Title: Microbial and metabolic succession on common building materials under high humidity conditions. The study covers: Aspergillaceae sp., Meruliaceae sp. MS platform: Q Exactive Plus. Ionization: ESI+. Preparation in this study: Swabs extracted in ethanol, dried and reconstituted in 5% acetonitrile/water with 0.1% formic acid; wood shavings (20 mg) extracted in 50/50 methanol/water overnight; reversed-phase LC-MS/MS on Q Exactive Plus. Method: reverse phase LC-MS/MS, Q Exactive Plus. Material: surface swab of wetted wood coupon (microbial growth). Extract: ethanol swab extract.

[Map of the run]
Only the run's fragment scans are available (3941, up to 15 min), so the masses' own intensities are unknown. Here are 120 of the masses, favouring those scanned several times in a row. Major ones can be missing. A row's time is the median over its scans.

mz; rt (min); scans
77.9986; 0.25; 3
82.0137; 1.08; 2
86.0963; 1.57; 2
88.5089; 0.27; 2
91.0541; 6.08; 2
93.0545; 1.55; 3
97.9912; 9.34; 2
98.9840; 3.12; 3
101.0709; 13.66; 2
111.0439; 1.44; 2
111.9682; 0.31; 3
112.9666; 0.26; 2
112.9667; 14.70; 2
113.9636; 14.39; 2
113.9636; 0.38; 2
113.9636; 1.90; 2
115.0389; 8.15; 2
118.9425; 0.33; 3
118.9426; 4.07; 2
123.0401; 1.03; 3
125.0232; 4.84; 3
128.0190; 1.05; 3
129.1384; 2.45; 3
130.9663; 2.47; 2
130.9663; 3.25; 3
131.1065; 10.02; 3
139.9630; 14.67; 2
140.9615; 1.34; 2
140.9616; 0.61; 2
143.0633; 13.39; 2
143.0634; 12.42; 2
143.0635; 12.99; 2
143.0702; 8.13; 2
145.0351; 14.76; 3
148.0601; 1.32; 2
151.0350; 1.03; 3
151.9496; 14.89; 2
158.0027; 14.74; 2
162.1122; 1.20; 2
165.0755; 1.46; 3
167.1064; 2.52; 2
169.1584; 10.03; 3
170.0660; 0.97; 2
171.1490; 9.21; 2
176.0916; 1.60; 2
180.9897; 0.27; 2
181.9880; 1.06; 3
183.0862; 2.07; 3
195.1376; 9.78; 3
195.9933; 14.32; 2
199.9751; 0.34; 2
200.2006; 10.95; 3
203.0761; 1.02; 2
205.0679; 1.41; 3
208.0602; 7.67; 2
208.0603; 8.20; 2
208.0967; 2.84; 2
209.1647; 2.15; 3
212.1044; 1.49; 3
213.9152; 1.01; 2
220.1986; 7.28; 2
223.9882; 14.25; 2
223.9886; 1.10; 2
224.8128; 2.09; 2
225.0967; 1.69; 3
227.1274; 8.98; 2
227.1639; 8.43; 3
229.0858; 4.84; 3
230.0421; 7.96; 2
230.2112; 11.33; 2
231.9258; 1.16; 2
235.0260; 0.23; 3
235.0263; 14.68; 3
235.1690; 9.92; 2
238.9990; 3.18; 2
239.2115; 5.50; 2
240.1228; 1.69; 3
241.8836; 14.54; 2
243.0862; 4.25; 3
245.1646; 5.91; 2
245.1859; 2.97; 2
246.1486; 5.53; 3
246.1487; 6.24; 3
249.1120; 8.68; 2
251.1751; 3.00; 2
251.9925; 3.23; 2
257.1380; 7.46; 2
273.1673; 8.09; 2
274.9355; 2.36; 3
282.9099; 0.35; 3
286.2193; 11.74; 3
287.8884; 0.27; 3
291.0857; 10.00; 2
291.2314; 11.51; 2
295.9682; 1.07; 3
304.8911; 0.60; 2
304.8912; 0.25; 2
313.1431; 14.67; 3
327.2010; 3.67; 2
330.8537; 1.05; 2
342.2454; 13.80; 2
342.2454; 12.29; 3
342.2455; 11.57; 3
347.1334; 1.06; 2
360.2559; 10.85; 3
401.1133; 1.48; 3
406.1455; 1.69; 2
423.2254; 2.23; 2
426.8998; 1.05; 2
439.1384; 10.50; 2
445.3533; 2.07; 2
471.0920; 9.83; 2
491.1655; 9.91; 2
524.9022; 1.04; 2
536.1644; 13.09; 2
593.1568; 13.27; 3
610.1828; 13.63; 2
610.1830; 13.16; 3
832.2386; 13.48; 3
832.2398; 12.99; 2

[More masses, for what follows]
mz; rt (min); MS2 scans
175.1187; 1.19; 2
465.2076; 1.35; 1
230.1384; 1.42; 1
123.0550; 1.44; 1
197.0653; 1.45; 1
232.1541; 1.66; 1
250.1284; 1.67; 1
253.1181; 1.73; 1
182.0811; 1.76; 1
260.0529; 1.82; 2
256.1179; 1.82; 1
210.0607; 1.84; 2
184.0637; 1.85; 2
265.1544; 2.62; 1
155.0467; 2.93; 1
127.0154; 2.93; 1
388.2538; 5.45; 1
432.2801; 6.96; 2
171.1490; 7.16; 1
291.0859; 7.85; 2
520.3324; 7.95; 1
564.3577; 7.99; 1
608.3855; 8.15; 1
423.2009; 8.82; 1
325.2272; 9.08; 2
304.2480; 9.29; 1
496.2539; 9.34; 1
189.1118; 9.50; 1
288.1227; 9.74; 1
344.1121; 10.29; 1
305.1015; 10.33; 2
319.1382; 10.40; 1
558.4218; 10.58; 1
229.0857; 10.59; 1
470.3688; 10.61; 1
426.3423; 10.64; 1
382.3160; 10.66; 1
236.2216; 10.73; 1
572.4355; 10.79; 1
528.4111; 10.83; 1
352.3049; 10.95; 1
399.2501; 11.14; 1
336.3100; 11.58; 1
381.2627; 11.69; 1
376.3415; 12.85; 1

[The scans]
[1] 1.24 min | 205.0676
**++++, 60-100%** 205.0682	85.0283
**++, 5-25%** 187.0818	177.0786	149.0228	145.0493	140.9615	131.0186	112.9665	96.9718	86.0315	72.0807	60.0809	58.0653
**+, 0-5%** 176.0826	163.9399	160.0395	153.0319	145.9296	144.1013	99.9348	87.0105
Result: [M+Na]+ of C6H14O6; probably Mannitol, OCC(O)C(O)C(O)C(O)CO or a near isomer. A better scan would help confirm this.
Chance of each structure for C6H14O6 [M+Na]+: Mannitol, OCC(O)C(O)C(O)C(O)CO: 0.35 | 2-(hydroxymethyl)pentane-1,2,3,4,5-pentol, OCC(O)C(O)C(O)(CO)CO: 0.03 | something else: 0.62
Assigned peaks: 85.0283 C4H5O2+ | 145.0493 C6H9O4+ | 205.0682 C6H14NaO6+ precursor

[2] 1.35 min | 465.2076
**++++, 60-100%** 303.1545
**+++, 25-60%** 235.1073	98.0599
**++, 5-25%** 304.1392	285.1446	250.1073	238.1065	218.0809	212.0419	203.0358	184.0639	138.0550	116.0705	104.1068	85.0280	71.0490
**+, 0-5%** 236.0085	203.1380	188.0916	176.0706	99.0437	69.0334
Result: [M+H]+ of C19H32N2O11; a weak lead is COC1=C(NC(CCC(N)=O)COC2OC(CO)C(O)C(O)C2O)CC(O)(CO)CC1=O or something close to it.
Chance of each structure for C19H32N2O11 [M+H]+: COC1=C(NC(CCC(N)=O)COC2OC(CO)C(O)C(O)C2O)CC(O)(CO)CC1=O: 0.26 | COC1=C(NC(CCC(N)=O)COC2C(CO)OC(O)C(O)C2O)CC(O)(CO)CC1=O: 0.13 | something else: 0.61
Assigned peaks: 69.0334 C4H5O+ | 71.0490 C4H7O+ | 85.0280 C4H5O2+ | 98.0599 C5H8NO+ | 104.1068 C5H14NO+ | 116.0705 C5H10NO2+ | 138.0550 C7H8NO2+ | 184.0639 C11H8N2O+• | 188.0916 C8H14NO4+ | 203.1380 C9H19N2O3+ | 212.0419 C8H8N2O5+• | 218.0809 C12H12NO3+ | 235.1073 C12H15N2O3+ | 238.1065 C12H16NO4+ | 250.1073 C13H16NO4+ | 285.1446 C13H21N2O5+ | 303.1545 C13H23N2O6+ | 304.1392 C13H22NO7+

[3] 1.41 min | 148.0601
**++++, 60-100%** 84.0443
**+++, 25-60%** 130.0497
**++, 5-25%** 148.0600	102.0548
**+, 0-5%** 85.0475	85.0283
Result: Level 2: glutamic acid | C5H9NO4 | [M+H]+ | NC(CCC(=O)O)C(=O)O.
Assigned peaks: 84.0443 C4H6NO+ | 85.0283 C4H5O2+ | 102.0548 C4H8NO2+ | 130.0497 C5H8NO3+ | 148.0600 C5H10NO4+ precursor

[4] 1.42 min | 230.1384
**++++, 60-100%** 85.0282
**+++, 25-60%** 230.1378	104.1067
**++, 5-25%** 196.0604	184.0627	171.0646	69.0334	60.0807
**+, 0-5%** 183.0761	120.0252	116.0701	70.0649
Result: Lipid: CAR 4:1 (C11H19NO4, [M+H]+). Double-bond position and branching are not determined.
Assigned peaks: 60.0807 C3H10N+ | 69.0334 C4H5O+ | 70.0649 C4H8N+ | 85.0282 C4H5O2+ | 104.1067 C5H14NO+ | 116.0701 C5H10NO2+ | 171.0646 C8H11O4+ | 230.1378 C11H20NO4+ precursor

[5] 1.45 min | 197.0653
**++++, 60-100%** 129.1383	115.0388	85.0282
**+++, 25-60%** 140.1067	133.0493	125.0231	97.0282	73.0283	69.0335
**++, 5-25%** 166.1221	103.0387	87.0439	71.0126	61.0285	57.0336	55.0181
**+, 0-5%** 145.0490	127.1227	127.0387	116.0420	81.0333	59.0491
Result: [M+H]+ of C6H12O7; probably Gluconic acid, O=C(O)C(O)C(O)C(O)C(O)CO or a near isomer. Likely class: Organooxygen compounds.
Assigned peaks: 55.0181 C3H3O+ | 57.0336 C3H5O+ | 61.0285 C2H5O2+ | 69.0335 C4H5O+ | 71.0126 C3H3O2+ | 73.0283 C3H5O2+ | 85.0282 C4H5O2+ | 87.0439 C4H7O2+ | 97.0282 C5H5O2+ | 103.0387 C4H7O3+ | 115.0388 C5H7O3+ | 125.0231 C6H5O3+ | 133.0493 C5H9O4+

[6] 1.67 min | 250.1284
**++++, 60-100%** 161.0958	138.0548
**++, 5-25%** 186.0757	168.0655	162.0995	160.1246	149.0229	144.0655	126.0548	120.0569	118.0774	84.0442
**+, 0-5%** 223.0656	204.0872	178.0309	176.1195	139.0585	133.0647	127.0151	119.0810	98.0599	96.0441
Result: [M+H]+ of C10H19NO6; a weak lead is CCOC1OC(CO)C(O)C(O)C1NC(C)=O or something close to it. Likely class: Organooxygen compounds.
Chance of each structure for C10H19NO6 [M+H]+: CCOC1OC(CO)C(O)C(O)C1NC(C)=O: 0.35 | COC1OC(CO)C(O)C(OC)C1NC(C)=O: 0.04 | something else: 0.61
Assigned peaks: 84.0442 C4H6NO+ | 118.0774 C9H10+• | 120.0569 C8H8O+• | 126.0548 C6H8NO2+ | 138.0548 C7H8NO2+ | 144.0655 C6H10NO3+ | 168.0655 C8H10NO3+ | 186.0757 C8H12NO4+

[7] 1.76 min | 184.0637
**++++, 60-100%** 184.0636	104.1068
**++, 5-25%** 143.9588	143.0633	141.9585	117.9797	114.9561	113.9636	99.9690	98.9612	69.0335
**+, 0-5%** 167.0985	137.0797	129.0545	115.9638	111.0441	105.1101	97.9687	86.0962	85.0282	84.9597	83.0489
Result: [M+H]+ of C5H13NO4S; best candidate, uncertain: choline sulfate, C[N+](C)(C)CCOS(=O)(=O)[O-].
Chance of each structure for C5H13NO4S [M+H]+: choline sulfate, C[N+](C)(C)CCOS(=O)(=O)[O-]: 0.67 | something else: 0.33
Assigned peaks: 69.0335 C4H5O+ | 83.0489 C5H7O+ | 85.0282 C4H5O2+ | 86.0962 C5H12N+ | 104.1068 C5H14NO+ | 184.0636 C5H14NO4S+ precursor

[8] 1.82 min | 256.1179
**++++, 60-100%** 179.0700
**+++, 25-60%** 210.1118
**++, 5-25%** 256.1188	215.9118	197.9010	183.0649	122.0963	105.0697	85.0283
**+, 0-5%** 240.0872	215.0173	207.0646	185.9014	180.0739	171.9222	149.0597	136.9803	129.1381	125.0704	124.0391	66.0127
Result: [M+H]+ of C12H17NO5; best candidate, uncertain: CNC(Cc1cc(OC)c(O)c(OC)c1)C(=O)O.
Chance of each structure for C12H17NO5 [M+H]+: CNC(Cc1cc(OC)c(O)c(OC)c1)C(=O)O: 0.60 | something else: 0.40
Assigned peaks: 85.0283 C4H5O2+ | 105.0697 C8H9+ | 122.0963 C8H12N+ | 179.0700 C10H11O3+ | 183.0649 C9H11O4+ | 210.1118 C11H16NO3+ | 256.1188 C12H18NO5+ precursor

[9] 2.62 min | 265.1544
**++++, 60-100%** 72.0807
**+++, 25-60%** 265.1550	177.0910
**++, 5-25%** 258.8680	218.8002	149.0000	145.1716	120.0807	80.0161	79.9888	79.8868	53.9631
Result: [M+H]+ of C14H20N2O3; a weak lead is Valylphenylalanine, CC(C)C(N)C(=O)NC(Cc1ccccc1)C(=O)O or something close to it.
Chance of each structure for C14H20N2O3 [M+H]+: Valylphenylalanine, CC(C)C(N)C(=O)NC(Cc1ccccc1)C(=O)O: 0.49 | something else: 0.51
Assigned peaks: 72.0807 C4H10N+ | 120.0807 C8H10N+ | 177.0910 C11H13O2+ | 265.1550 C14H21N2O3+ precursor

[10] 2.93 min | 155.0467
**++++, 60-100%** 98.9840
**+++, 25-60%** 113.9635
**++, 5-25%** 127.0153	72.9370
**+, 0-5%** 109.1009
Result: [M+H]+ of C4H11O4P; probably Diethyl hydrogen phosphate, CCOP(=O)(O)OCC or a near isomer.
Chance of each structure for C4H11O4P [M+H]+: Diethyl hydrogen phosphate, CCOP(=O)(O)OCC: 0.45 | something else: 0.55
Assigned peaks: 98.9840 H4O4P+ | 127.0153 C2H8O4P+

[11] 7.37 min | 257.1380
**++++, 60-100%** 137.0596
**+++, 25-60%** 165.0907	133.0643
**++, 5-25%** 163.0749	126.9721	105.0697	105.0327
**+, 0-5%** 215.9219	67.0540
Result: [M+H]+ of C13H20O5; best candidate, uncertain: 2-[4-(3-Hydroxypropyl)-2-methoxyphenoxy]-1,3-propanediol, COc1cc(CCCO)ccc1OC(CO)CO.
Chance of each structure for C13H20O5 [M+H]+: 2-[4-(3-Hydroxypropyl)-2-methoxyphenoxy]-1,3-propanediol, COc1cc(CCCO)ccc1OC(CO)CO: 0.64 | something else: 0.36
Assigned peaks: 67.0540 C5H7+ | 105.0327 C7H5O+ | 105.0697 C8H9+ | 133.0643 C9H9O+ | 137.0596 C8H9O2+ | 163.0749 C10H11O2+ | 165.0907 C10H13O2+

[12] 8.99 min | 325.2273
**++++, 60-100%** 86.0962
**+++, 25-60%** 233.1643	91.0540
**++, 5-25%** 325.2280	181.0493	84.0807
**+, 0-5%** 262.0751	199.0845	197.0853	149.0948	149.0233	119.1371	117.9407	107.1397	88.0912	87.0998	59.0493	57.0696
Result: [M]+ of C21H29N2O, probably Denatonium, CC[N+](CC)(CC(=O)Nc1c(C)cccc1C)Cc1ccccc1.
Chance of each structure for C21H29N2O [M]+: Denatonium, CC[N+](CC)(CC(=O)Nc1c(C)cccc1C)Cc1ccccc1: 0.89 | something else: 0.11
Assigned peaks: 59.0493 C3H7O+ | 84.0807 C5H10N+ | 86.0962 C5H12N+ | 91.0540 C7H7+ benzyl/tropylium | 233.1643 C14H21N2O+ | 325.2280 C21H29N2O+ precursor

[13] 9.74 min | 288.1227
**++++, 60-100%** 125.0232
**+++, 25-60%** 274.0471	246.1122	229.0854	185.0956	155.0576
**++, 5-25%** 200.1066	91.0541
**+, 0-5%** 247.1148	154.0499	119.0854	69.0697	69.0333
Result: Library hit: Pyrophen; C16H17NO4; [M+H]+; COc1cc(C(Cc2ccccc2)NC(C)=O)oc(=O)c1.
Assigned peaks: 91.0541 C7H7+ benzyl/tropylium | 125.0232 C6H5O3+ | 154.0499 C7H8NO3+ | 155.0576 C7H9NO3+• | 185.0956 C13H13O+ | 200.1066 C13H14NO+ | 229.0854 C14H13O3+ | 246.1122 C14H16NO3+

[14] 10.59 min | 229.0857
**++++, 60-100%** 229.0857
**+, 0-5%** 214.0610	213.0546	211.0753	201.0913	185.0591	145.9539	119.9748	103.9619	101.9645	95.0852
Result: [M+H]+ of C14H12O3; best candidate, uncertain: Xanthyletin, CC1(C)C=Cc2cc3ccc(=O)oc3cc2O1.

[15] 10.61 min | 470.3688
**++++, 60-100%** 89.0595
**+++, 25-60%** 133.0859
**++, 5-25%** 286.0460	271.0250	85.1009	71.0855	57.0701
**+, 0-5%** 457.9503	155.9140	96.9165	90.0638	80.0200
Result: [M+NH4]+ of C23H48O8; a weak lead is CCCCCCCCCOCCOCCOCCOCCOCCOCCOCCO or something close to it. Likely class: Organooxygen compounds.
Chance of each structure for C23H48O8 [M+NH4]+: CCCCCCCCCOCCOCCOCCOCCOCCOCCOCCO: 0.41 | CCC(C)CCCCCOCCOCCOCCOCCOCCOCCOCCO (in silico): 0.03 | CC(C)CCCCCCOCCOCCOCCOCCOCCOCCOCCO (in silico): 0.03 | something else: 0.53
Assigned peaks: 57.0701 C4H9+ | 71.0855 C5H11+ | 85.1009 C6H13+ | 89.0595 C4H9O2+ | 133.0859 C6H13O3+

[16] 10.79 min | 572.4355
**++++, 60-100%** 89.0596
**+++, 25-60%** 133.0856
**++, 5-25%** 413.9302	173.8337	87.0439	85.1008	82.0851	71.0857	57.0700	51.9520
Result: [M+NH4]+ of C28H58O10; a weak lead is CCCCCCCCCCOCCOCCOCCOCCOCCOCCOCCOCCOCCO or something close to it. Likely class: Organooxygen compounds.
Assigned peaks: 57.0700 C4H9+ | 71.0857 C5H11+ | 85.1008 C6H13+ | 87.0439 C4H7O2+ | 89.0596 C4H9O2+ | 133.0856 C6H13O3+

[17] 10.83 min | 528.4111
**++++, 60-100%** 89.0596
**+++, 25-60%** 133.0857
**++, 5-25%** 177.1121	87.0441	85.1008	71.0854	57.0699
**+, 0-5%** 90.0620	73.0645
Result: [M+NH4]+ of C26H54O9; probably CCCCCCCCCCOCCOCCOCCOCCOCCOCCOCCOCCO or a near isomer.
Assigned peaks: 57.0699 C4H9+ | 71.0854 C5H11+ | 73.0645 C4H9O+ | 85.1008 C6H13+ | 87.0441 C4H7O2+ | 89.0596 C4H9O2+ | 133.0857 C6H13O3+ | 177.1121 C8H17O4+

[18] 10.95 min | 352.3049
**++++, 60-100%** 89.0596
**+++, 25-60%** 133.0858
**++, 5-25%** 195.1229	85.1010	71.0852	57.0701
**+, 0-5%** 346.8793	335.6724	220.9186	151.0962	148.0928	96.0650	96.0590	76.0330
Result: [M+NH4]+ of C18H38O5; a weak lead is 2-[2-[2-(2-decoxyethoxy)ethoxy]ethoxy]ethanol, CCCCCCCCCCOCCOCCOCCOCCO or something close to it. Likely class: Organooxygen compounds.
Assigned peaks: 57.0701 C4H9+ | 71.0852 C5H11+ | 85.1010 C6H13+ | 151.0962 C6H15O4+ | 195.1229 C8H19O5+

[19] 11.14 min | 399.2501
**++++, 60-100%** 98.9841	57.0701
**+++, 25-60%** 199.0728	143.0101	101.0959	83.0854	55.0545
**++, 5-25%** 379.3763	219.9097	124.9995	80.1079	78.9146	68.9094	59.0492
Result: Tri(butoxyethyl)phosphate, C18H39O7P, [M+H]+, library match (level 2). SMILES CCCCOCCOP(=O)(OCCOCCCC)OCCOCCCC.
Assigned peaks: 55.0545 C4H7+ | 57.0701 C4H9+ | 59.0492 C3H7O+ | 83.0854 C6H11+ | 98.9841 H4O4P+ | 101.0959 C6H13O+ | 124.9995 C2H6O4P+ | 143.0101 C2H8O5P+ | 199.0728 C6H16O5P+

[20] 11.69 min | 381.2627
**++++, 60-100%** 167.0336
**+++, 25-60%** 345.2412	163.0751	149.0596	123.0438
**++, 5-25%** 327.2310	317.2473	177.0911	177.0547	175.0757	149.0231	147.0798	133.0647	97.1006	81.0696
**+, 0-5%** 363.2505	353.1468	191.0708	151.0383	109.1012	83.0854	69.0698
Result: [M+H]+ of C22H36O5; a weak lead is Phanerosporic acid, CC(O)CCCCCCCCCCCCCc1cc(O)cc(O)c1C(=O)O or something close to it.
Chance of each structure for C22H36O5 [M+H]+: Phanerosporic acid, CC(O)CCCCCCCCCCCCCc1cc(O)cc(O)c1C(=O)O: 0.32 | something else: 0.68
Assigned peaks: 69.0698 C5H9+ | 81.0696 C6H9+ | 83.0854 C6H11+ | 97.1006 C7H13+ | 109.1012 C8H13+ | 123.0438 C7H7O2+ | 133.0647 C9H9O+ | 147.0798 C10H11O+ | 149.0231 C8H5O3+ | 149.0596 C9H9O2+ | 163.0751 C10H11O2+ | 167.0336 C8H7O4+ | 175.0757 C11H11O2+ | 177.0547 C10H9O3+ | 177.0911 C11H13O2+ | 191.0708 C11H11O3+ | 317.2473 C21H33O2+ | 327.2310 C22H31O2+ | 345.2412 C22H33O3+

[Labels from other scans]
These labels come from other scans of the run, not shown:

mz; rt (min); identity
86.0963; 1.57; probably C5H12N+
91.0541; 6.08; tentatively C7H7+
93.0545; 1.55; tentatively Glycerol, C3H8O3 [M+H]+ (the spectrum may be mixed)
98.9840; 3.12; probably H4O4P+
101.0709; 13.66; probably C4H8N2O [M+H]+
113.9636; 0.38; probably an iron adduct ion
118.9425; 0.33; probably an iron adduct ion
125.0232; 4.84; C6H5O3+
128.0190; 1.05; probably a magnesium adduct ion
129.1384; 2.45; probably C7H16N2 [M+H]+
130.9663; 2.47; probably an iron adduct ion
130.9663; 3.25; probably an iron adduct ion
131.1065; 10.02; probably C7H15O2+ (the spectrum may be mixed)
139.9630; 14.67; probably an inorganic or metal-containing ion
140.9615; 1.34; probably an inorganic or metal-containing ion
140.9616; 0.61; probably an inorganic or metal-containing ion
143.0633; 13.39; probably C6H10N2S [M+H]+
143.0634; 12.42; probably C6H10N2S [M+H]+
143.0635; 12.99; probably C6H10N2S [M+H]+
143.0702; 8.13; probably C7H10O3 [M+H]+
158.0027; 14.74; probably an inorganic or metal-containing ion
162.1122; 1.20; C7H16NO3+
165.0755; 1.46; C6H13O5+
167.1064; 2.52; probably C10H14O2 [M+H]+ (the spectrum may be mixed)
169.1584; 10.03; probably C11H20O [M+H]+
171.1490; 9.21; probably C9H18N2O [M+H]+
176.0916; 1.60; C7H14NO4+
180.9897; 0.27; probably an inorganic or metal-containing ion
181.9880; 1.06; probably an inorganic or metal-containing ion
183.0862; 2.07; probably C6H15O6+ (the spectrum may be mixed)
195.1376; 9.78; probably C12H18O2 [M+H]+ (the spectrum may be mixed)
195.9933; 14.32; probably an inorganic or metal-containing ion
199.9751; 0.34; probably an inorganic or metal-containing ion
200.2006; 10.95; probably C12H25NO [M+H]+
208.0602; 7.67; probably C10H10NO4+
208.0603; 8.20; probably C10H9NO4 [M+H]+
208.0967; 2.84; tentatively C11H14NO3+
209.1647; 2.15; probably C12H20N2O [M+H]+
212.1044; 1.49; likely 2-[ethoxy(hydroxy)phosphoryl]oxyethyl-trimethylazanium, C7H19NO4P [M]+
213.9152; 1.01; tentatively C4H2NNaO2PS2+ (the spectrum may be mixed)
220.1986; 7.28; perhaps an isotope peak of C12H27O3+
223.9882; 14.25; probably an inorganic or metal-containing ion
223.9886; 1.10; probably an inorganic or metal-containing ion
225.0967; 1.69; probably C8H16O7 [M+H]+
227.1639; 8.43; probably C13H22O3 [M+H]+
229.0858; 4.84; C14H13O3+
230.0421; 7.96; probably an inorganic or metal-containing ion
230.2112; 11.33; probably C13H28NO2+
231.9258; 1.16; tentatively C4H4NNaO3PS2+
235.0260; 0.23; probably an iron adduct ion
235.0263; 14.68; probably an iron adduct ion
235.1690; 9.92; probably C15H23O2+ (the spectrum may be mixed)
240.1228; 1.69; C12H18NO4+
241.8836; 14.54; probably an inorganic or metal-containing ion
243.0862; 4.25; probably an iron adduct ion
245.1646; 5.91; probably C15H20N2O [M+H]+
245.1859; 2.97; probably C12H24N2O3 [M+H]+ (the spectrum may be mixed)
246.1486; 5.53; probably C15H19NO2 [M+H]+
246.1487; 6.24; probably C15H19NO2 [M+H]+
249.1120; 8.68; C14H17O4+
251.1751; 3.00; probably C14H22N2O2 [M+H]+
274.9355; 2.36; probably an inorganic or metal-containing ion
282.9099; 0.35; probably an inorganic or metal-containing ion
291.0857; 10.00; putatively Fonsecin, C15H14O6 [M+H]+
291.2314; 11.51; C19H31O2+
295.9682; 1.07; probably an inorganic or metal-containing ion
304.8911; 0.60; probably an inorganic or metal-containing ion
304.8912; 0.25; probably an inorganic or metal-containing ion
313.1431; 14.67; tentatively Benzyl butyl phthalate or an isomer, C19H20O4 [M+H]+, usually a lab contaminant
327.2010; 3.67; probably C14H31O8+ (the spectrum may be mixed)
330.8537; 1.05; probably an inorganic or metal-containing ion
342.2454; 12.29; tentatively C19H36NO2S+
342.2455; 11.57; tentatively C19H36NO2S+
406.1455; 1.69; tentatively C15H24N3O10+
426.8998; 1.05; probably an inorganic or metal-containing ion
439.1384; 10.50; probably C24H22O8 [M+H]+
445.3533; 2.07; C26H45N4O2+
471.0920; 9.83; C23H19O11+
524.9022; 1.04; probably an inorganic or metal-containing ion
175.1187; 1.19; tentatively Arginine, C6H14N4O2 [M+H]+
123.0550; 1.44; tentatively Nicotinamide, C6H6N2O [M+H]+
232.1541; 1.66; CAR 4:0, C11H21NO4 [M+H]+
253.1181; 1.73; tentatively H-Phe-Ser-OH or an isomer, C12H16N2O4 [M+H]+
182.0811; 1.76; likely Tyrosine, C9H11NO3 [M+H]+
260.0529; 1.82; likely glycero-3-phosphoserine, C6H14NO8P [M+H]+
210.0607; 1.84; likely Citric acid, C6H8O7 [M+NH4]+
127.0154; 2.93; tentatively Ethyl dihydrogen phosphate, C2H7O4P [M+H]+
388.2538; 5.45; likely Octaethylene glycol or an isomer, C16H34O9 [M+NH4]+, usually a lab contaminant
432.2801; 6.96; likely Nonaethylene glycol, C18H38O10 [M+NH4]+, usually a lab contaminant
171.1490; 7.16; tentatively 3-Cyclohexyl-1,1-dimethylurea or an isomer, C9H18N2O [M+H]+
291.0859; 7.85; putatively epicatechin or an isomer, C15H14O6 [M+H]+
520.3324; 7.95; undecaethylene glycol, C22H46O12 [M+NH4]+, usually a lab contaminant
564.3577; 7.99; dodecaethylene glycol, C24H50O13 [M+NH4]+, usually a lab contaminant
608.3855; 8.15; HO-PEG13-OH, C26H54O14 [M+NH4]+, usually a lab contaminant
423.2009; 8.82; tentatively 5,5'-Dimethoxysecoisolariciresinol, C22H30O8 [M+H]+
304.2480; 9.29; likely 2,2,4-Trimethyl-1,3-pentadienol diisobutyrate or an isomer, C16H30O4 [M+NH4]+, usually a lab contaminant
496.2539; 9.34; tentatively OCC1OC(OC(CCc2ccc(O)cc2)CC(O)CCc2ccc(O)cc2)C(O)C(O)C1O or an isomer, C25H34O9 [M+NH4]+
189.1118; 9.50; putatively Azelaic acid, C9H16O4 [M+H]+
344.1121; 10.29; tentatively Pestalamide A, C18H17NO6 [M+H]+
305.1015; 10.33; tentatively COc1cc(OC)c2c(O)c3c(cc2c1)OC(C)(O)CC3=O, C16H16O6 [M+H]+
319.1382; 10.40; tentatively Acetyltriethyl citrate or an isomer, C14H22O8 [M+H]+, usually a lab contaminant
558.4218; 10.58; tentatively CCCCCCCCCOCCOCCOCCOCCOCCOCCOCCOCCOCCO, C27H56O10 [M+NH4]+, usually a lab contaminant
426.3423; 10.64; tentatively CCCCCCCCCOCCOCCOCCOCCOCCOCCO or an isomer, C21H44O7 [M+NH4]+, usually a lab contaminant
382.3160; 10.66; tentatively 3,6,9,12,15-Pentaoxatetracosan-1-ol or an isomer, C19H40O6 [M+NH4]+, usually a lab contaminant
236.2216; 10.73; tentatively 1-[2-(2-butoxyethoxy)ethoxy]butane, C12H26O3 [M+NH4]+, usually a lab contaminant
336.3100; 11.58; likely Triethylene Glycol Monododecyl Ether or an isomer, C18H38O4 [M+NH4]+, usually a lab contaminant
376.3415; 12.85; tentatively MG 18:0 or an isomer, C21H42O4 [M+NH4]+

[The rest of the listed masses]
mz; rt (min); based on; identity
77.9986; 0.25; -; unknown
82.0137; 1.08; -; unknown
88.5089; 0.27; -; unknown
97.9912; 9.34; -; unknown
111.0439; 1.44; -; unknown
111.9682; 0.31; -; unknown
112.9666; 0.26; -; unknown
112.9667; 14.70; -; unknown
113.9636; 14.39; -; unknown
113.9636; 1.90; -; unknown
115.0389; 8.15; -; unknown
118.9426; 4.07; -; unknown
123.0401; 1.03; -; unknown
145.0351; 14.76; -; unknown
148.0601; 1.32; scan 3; putatively glutamic acid, C5H9NO4 [M+H]+
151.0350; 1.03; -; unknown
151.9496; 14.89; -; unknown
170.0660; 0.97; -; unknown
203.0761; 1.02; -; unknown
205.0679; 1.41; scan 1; likely Mannitol or an isomer, C6H14O6 [M+Na]+
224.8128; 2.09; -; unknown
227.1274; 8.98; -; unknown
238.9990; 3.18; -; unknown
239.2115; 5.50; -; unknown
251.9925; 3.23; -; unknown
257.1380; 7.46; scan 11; tentatively 2-[4-(3-Hydroxypropyl)-2-methoxyphenoxy]-1,3-propanediol, C13H20O5 [M+H]+
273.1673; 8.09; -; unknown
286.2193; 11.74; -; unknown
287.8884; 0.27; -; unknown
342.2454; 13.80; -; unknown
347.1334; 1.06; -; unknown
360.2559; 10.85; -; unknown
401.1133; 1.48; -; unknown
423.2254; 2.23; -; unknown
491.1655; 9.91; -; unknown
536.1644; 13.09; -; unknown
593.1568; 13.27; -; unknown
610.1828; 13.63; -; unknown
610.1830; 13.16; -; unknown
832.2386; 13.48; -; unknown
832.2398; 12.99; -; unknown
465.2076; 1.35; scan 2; tentatively COC1=C(NC(CCC(N)=O)COC2OC(CO)C(O)C(O)C2O)CC(O)(CO)CC1=O or an isomer, C19H32N2O11 [M+H]+
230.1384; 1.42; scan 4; CAR 4:1, C11H19NO4 [M+H]+
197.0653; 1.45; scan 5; likely Gluconic acid or an isomer, C6H12O7 [M+H]+
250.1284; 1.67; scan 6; tentatively CCOC1OC(CO)C(O)C(O)C1NC(C)=O or an isomer, C10H19NO6 [M+H]+
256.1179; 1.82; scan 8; tentatively CNC(Cc1cc(OC)c(O)c(OC)c1)C(=O)O, C12H17NO5 [M+H]+
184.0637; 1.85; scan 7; tentatively choline sulfate, C5H13NO4S [M+H]+
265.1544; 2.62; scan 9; tentatively Valylphenylalanine or an isomer, C14H20N2O3 [M+H]+
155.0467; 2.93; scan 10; likely Diethyl hydrogen phosphate or an isomer, C4H11O4P [M+H]+, usually a lab contaminant
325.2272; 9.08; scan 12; likely Denatonium, C21H29N2O [M]+, usually a lab contaminant
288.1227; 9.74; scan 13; putatively Pyrophen, C16H17NO4 [M+H]+
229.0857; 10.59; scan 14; tentatively Xanthyletin, C14H12O3 [M+H]+
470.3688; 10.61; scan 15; tentatively CCCCCCCCCOCCOCCOCCOCCOCCOCCOCCO or an isomer, C23H48O8 [M+NH4]+, usually a lab contaminant
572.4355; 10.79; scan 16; tentatively CCCCCCCCCCOCCOCCOCCOCCOCCOCCOCCOCCOCCO or an isomer, C28H58O10 [M+NH4]+, usually a lab contaminant
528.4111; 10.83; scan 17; likely CCCCCCCCCCOCCOCCOCCOCCOCCOCCOCCOCCO or an isomer, C26H54O9 [M+NH4]+, usually a lab contaminant
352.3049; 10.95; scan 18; tentatively 2-[2-[2-(2-decoxyethoxy)ethoxy]ethoxy]ethanol or an isomer, C18H38O5 [M+NH4]+, usually a lab contaminant
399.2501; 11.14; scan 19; putatively Tri(butoxyethyl)phosphate, C18H39O7P [M+H]+, usually a lab contaminant
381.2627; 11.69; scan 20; tentatively Phanerosporic acid or an isomer, C22H36O5 [M+H]+

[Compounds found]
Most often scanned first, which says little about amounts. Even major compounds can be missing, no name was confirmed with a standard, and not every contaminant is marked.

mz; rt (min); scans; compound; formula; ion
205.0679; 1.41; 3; likely Mannitol or an isomer; C6H14O6; [M+Na]+
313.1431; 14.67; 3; tentatively Benzyl butyl phthalate or an isomer, usually a lab contaminant; C19H20O4; [M+H]+
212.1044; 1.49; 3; likely 2-[ethoxy(hydroxy)phosphoryl]oxyethyl-trimethylazanium; C7H19NO4P; [M]+
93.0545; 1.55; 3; tentatively Glycerol (the spectrum may be mixed); C3H8O3; [M+H]+
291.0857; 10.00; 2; putatively Fonsecin; C15H14O6; [M+H]+
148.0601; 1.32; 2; putatively glutamic acid; C5H9NO4; [M+H]+
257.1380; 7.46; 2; tentatively 2-[4-(3-Hydroxypropyl)-2-methoxyphenoxy]-1,3-propanediol; C13H20O5; [M+H]+
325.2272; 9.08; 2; likely Denatonium, usually a lab contaminant; C21H29N2O; [M]+
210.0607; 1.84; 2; likely Citric acid; C6H8O7; [M+NH4]+
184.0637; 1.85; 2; tentatively choline sulfate; C5H13NO4S; [M+H]+
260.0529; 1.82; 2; likely glycero-3-phosphoserine; C6H14NO8P; [M+H]+
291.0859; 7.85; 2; putatively epicatechin or an isomer; C15H14O6; [M+H]+
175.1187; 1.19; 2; tentatively Arginine; C6H14N4O2; [M+H]+
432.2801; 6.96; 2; likely Nonaethylene glycol, usually a lab contaminant; C18H38O10; [M+NH4]+
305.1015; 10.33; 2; tentatively COc1cc(OC)c2c(O)c3c(cc2c1)OC(C)(O)CC3=O; C16H16O6; [M+H]+
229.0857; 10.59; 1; tentatively Xanthyletin; C14H12O3; [M+H]+
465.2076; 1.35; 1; tentatively COC1=C(NC(CCC(N)=O)COC2OC(CO)C(O)C(O)C2O)CC(O)(CO)CC1=O or an isomer; C19H32N2O11; [M+H]+
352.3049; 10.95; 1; tentatively 2-[2-[2-(2-decoxyethoxy)ethoxy]ethoxy]ethanol or an isomer, usually a lab contaminant; C18H38O5; [M+NH4]+
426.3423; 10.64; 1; tentatively CCCCCCCCCOCCOCCOCCOCCOCCOCCO or an isomer, usually a lab contaminant; C21H44O7; [M+NH4]+
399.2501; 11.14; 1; putatively Tri(butoxyethyl)phosphate, usually a lab contaminant; C18H39O7P; [M+H]+
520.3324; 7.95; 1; undecaethylene glycol, usually a lab contaminant; C22H46O12; [M+NH4]+
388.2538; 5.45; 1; likely Octaethylene glycol or an isomer, usually a lab contaminant; C16H34O9; [M+NH4]+
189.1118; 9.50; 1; putatively Azelaic acid; C9H16O4; [M+H]+
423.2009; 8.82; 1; tentatively 5,5'-Dimethoxysecoisolariciresinol; C22H30O8; [M+H]+
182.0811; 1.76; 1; likely Tyrosine; C9H11NO3; [M+H]+
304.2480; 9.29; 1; likely 2,2,4-Trimethyl-1,3-pentadienol diisobutyrate or an isomer, usually a lab contaminant; C16H30O4; [M+NH4]+
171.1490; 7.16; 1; tentatively 3-Cyclohexyl-1,1-dimethylurea or an isomer; C9H18N2O; [M+H]+
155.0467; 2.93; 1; likely Diethyl hydrogen phosphate or an isomer, usually a lab contaminant; C4H11O4P; [M+H]+
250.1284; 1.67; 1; tentatively CCOC1OC(CO)C(O)C(O)C1NC(C)=O or an isomer; C10H19NO6; [M+H]+
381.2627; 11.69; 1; tentatively Phanerosporic acid or an isomer; C22H36O5; [M+H]+
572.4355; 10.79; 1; tentatively CCCCCCCCCCOCCOCCOCCOCCOCCOCCOCCOCCOCCO or an isomer, usually a lab contaminant; C28H58O10; [M+NH4]+
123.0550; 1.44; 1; tentatively Nicotinamide; C6H6N2O; [M+H]+
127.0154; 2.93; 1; tentatively Ethyl dihydrogen phosphate; C2H7O4P; [M+H]+
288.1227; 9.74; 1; putatively Pyrophen; C16H17NO4; [M+H]+
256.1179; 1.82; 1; tentatively CNC(Cc1cc(OC)c(O)c(OC)c1)C(=O)O; C12H17NO5; [M+H]+
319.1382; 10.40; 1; tentatively Acetyltriethyl citrate or an isomer, usually a lab contaminant; C14H22O8; [M+H]+
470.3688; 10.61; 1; tentatively CCCCCCCCCOCCOCCOCCOCCOCCOCCOCCO or an isomer, usually a lab contaminant; C23H48O8; [M+NH4]+
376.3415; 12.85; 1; tentatively MG 18:0 or an isomer; C21H42O4; [M+NH4]+
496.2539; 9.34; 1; tentatively OCC1OC(OC(CCc2ccc(O)cc2)CC(O)CCc2ccc(O)cc2)C(O)C(O)C1O or an isomer; C25H34O9; [M+NH4]+
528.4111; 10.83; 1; likely CCCCCCCCCCOCCOCCOCCOCCOCCOCCOCCOCCO or an isomer, usually a lab contaminant; C26H54O9; [M+NH4]+
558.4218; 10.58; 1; tentatively CCCCCCCCCOCCOCCOCCOCCOCCOCCOCCOCCOCCO, usually a lab contaminant; C27H56O10; [M+NH4]+
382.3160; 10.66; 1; tentatively 3,6,9,12,15-Pentaoxatetracosan-1-ol or an isomer, usually a lab contaminant; C19H40O6; [M+NH4]+
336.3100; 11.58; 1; likely Triethylene Glycol Monododecyl Ether or an isomer, usually a lab contaminant; C18H38O4; [M+NH4]+
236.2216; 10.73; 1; tentatively 1-[2-(2-butoxyethoxy)ethoxy]butane, usually a lab contaminant; C12H26O3; [M+NH4]+
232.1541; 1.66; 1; CAR 4:0; C11H21NO4; [M+H]+
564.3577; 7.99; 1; dodecaethylene glycol, usually a lab contaminant; C24H50O13; [M+NH4]+
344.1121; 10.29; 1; tentatively Pestalamide A; C18H17NO6; [M+H]+
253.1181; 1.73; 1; tentatively H-Phe-Ser-OH or an isomer; C12H16N2O4; [M+H]+
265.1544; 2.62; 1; tentatively Valylphenylalanine or an isomer; C14H20N2O3; [M+H]+
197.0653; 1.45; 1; likely Gluconic acid or an isomer; C6H12O7; [M+H]+
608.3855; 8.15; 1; HO-PEG13-OH, usually a lab contaminant; C26H54O14; [M+NH4]+
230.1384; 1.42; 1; CAR 4:1; C11H19NO4; [M+H]+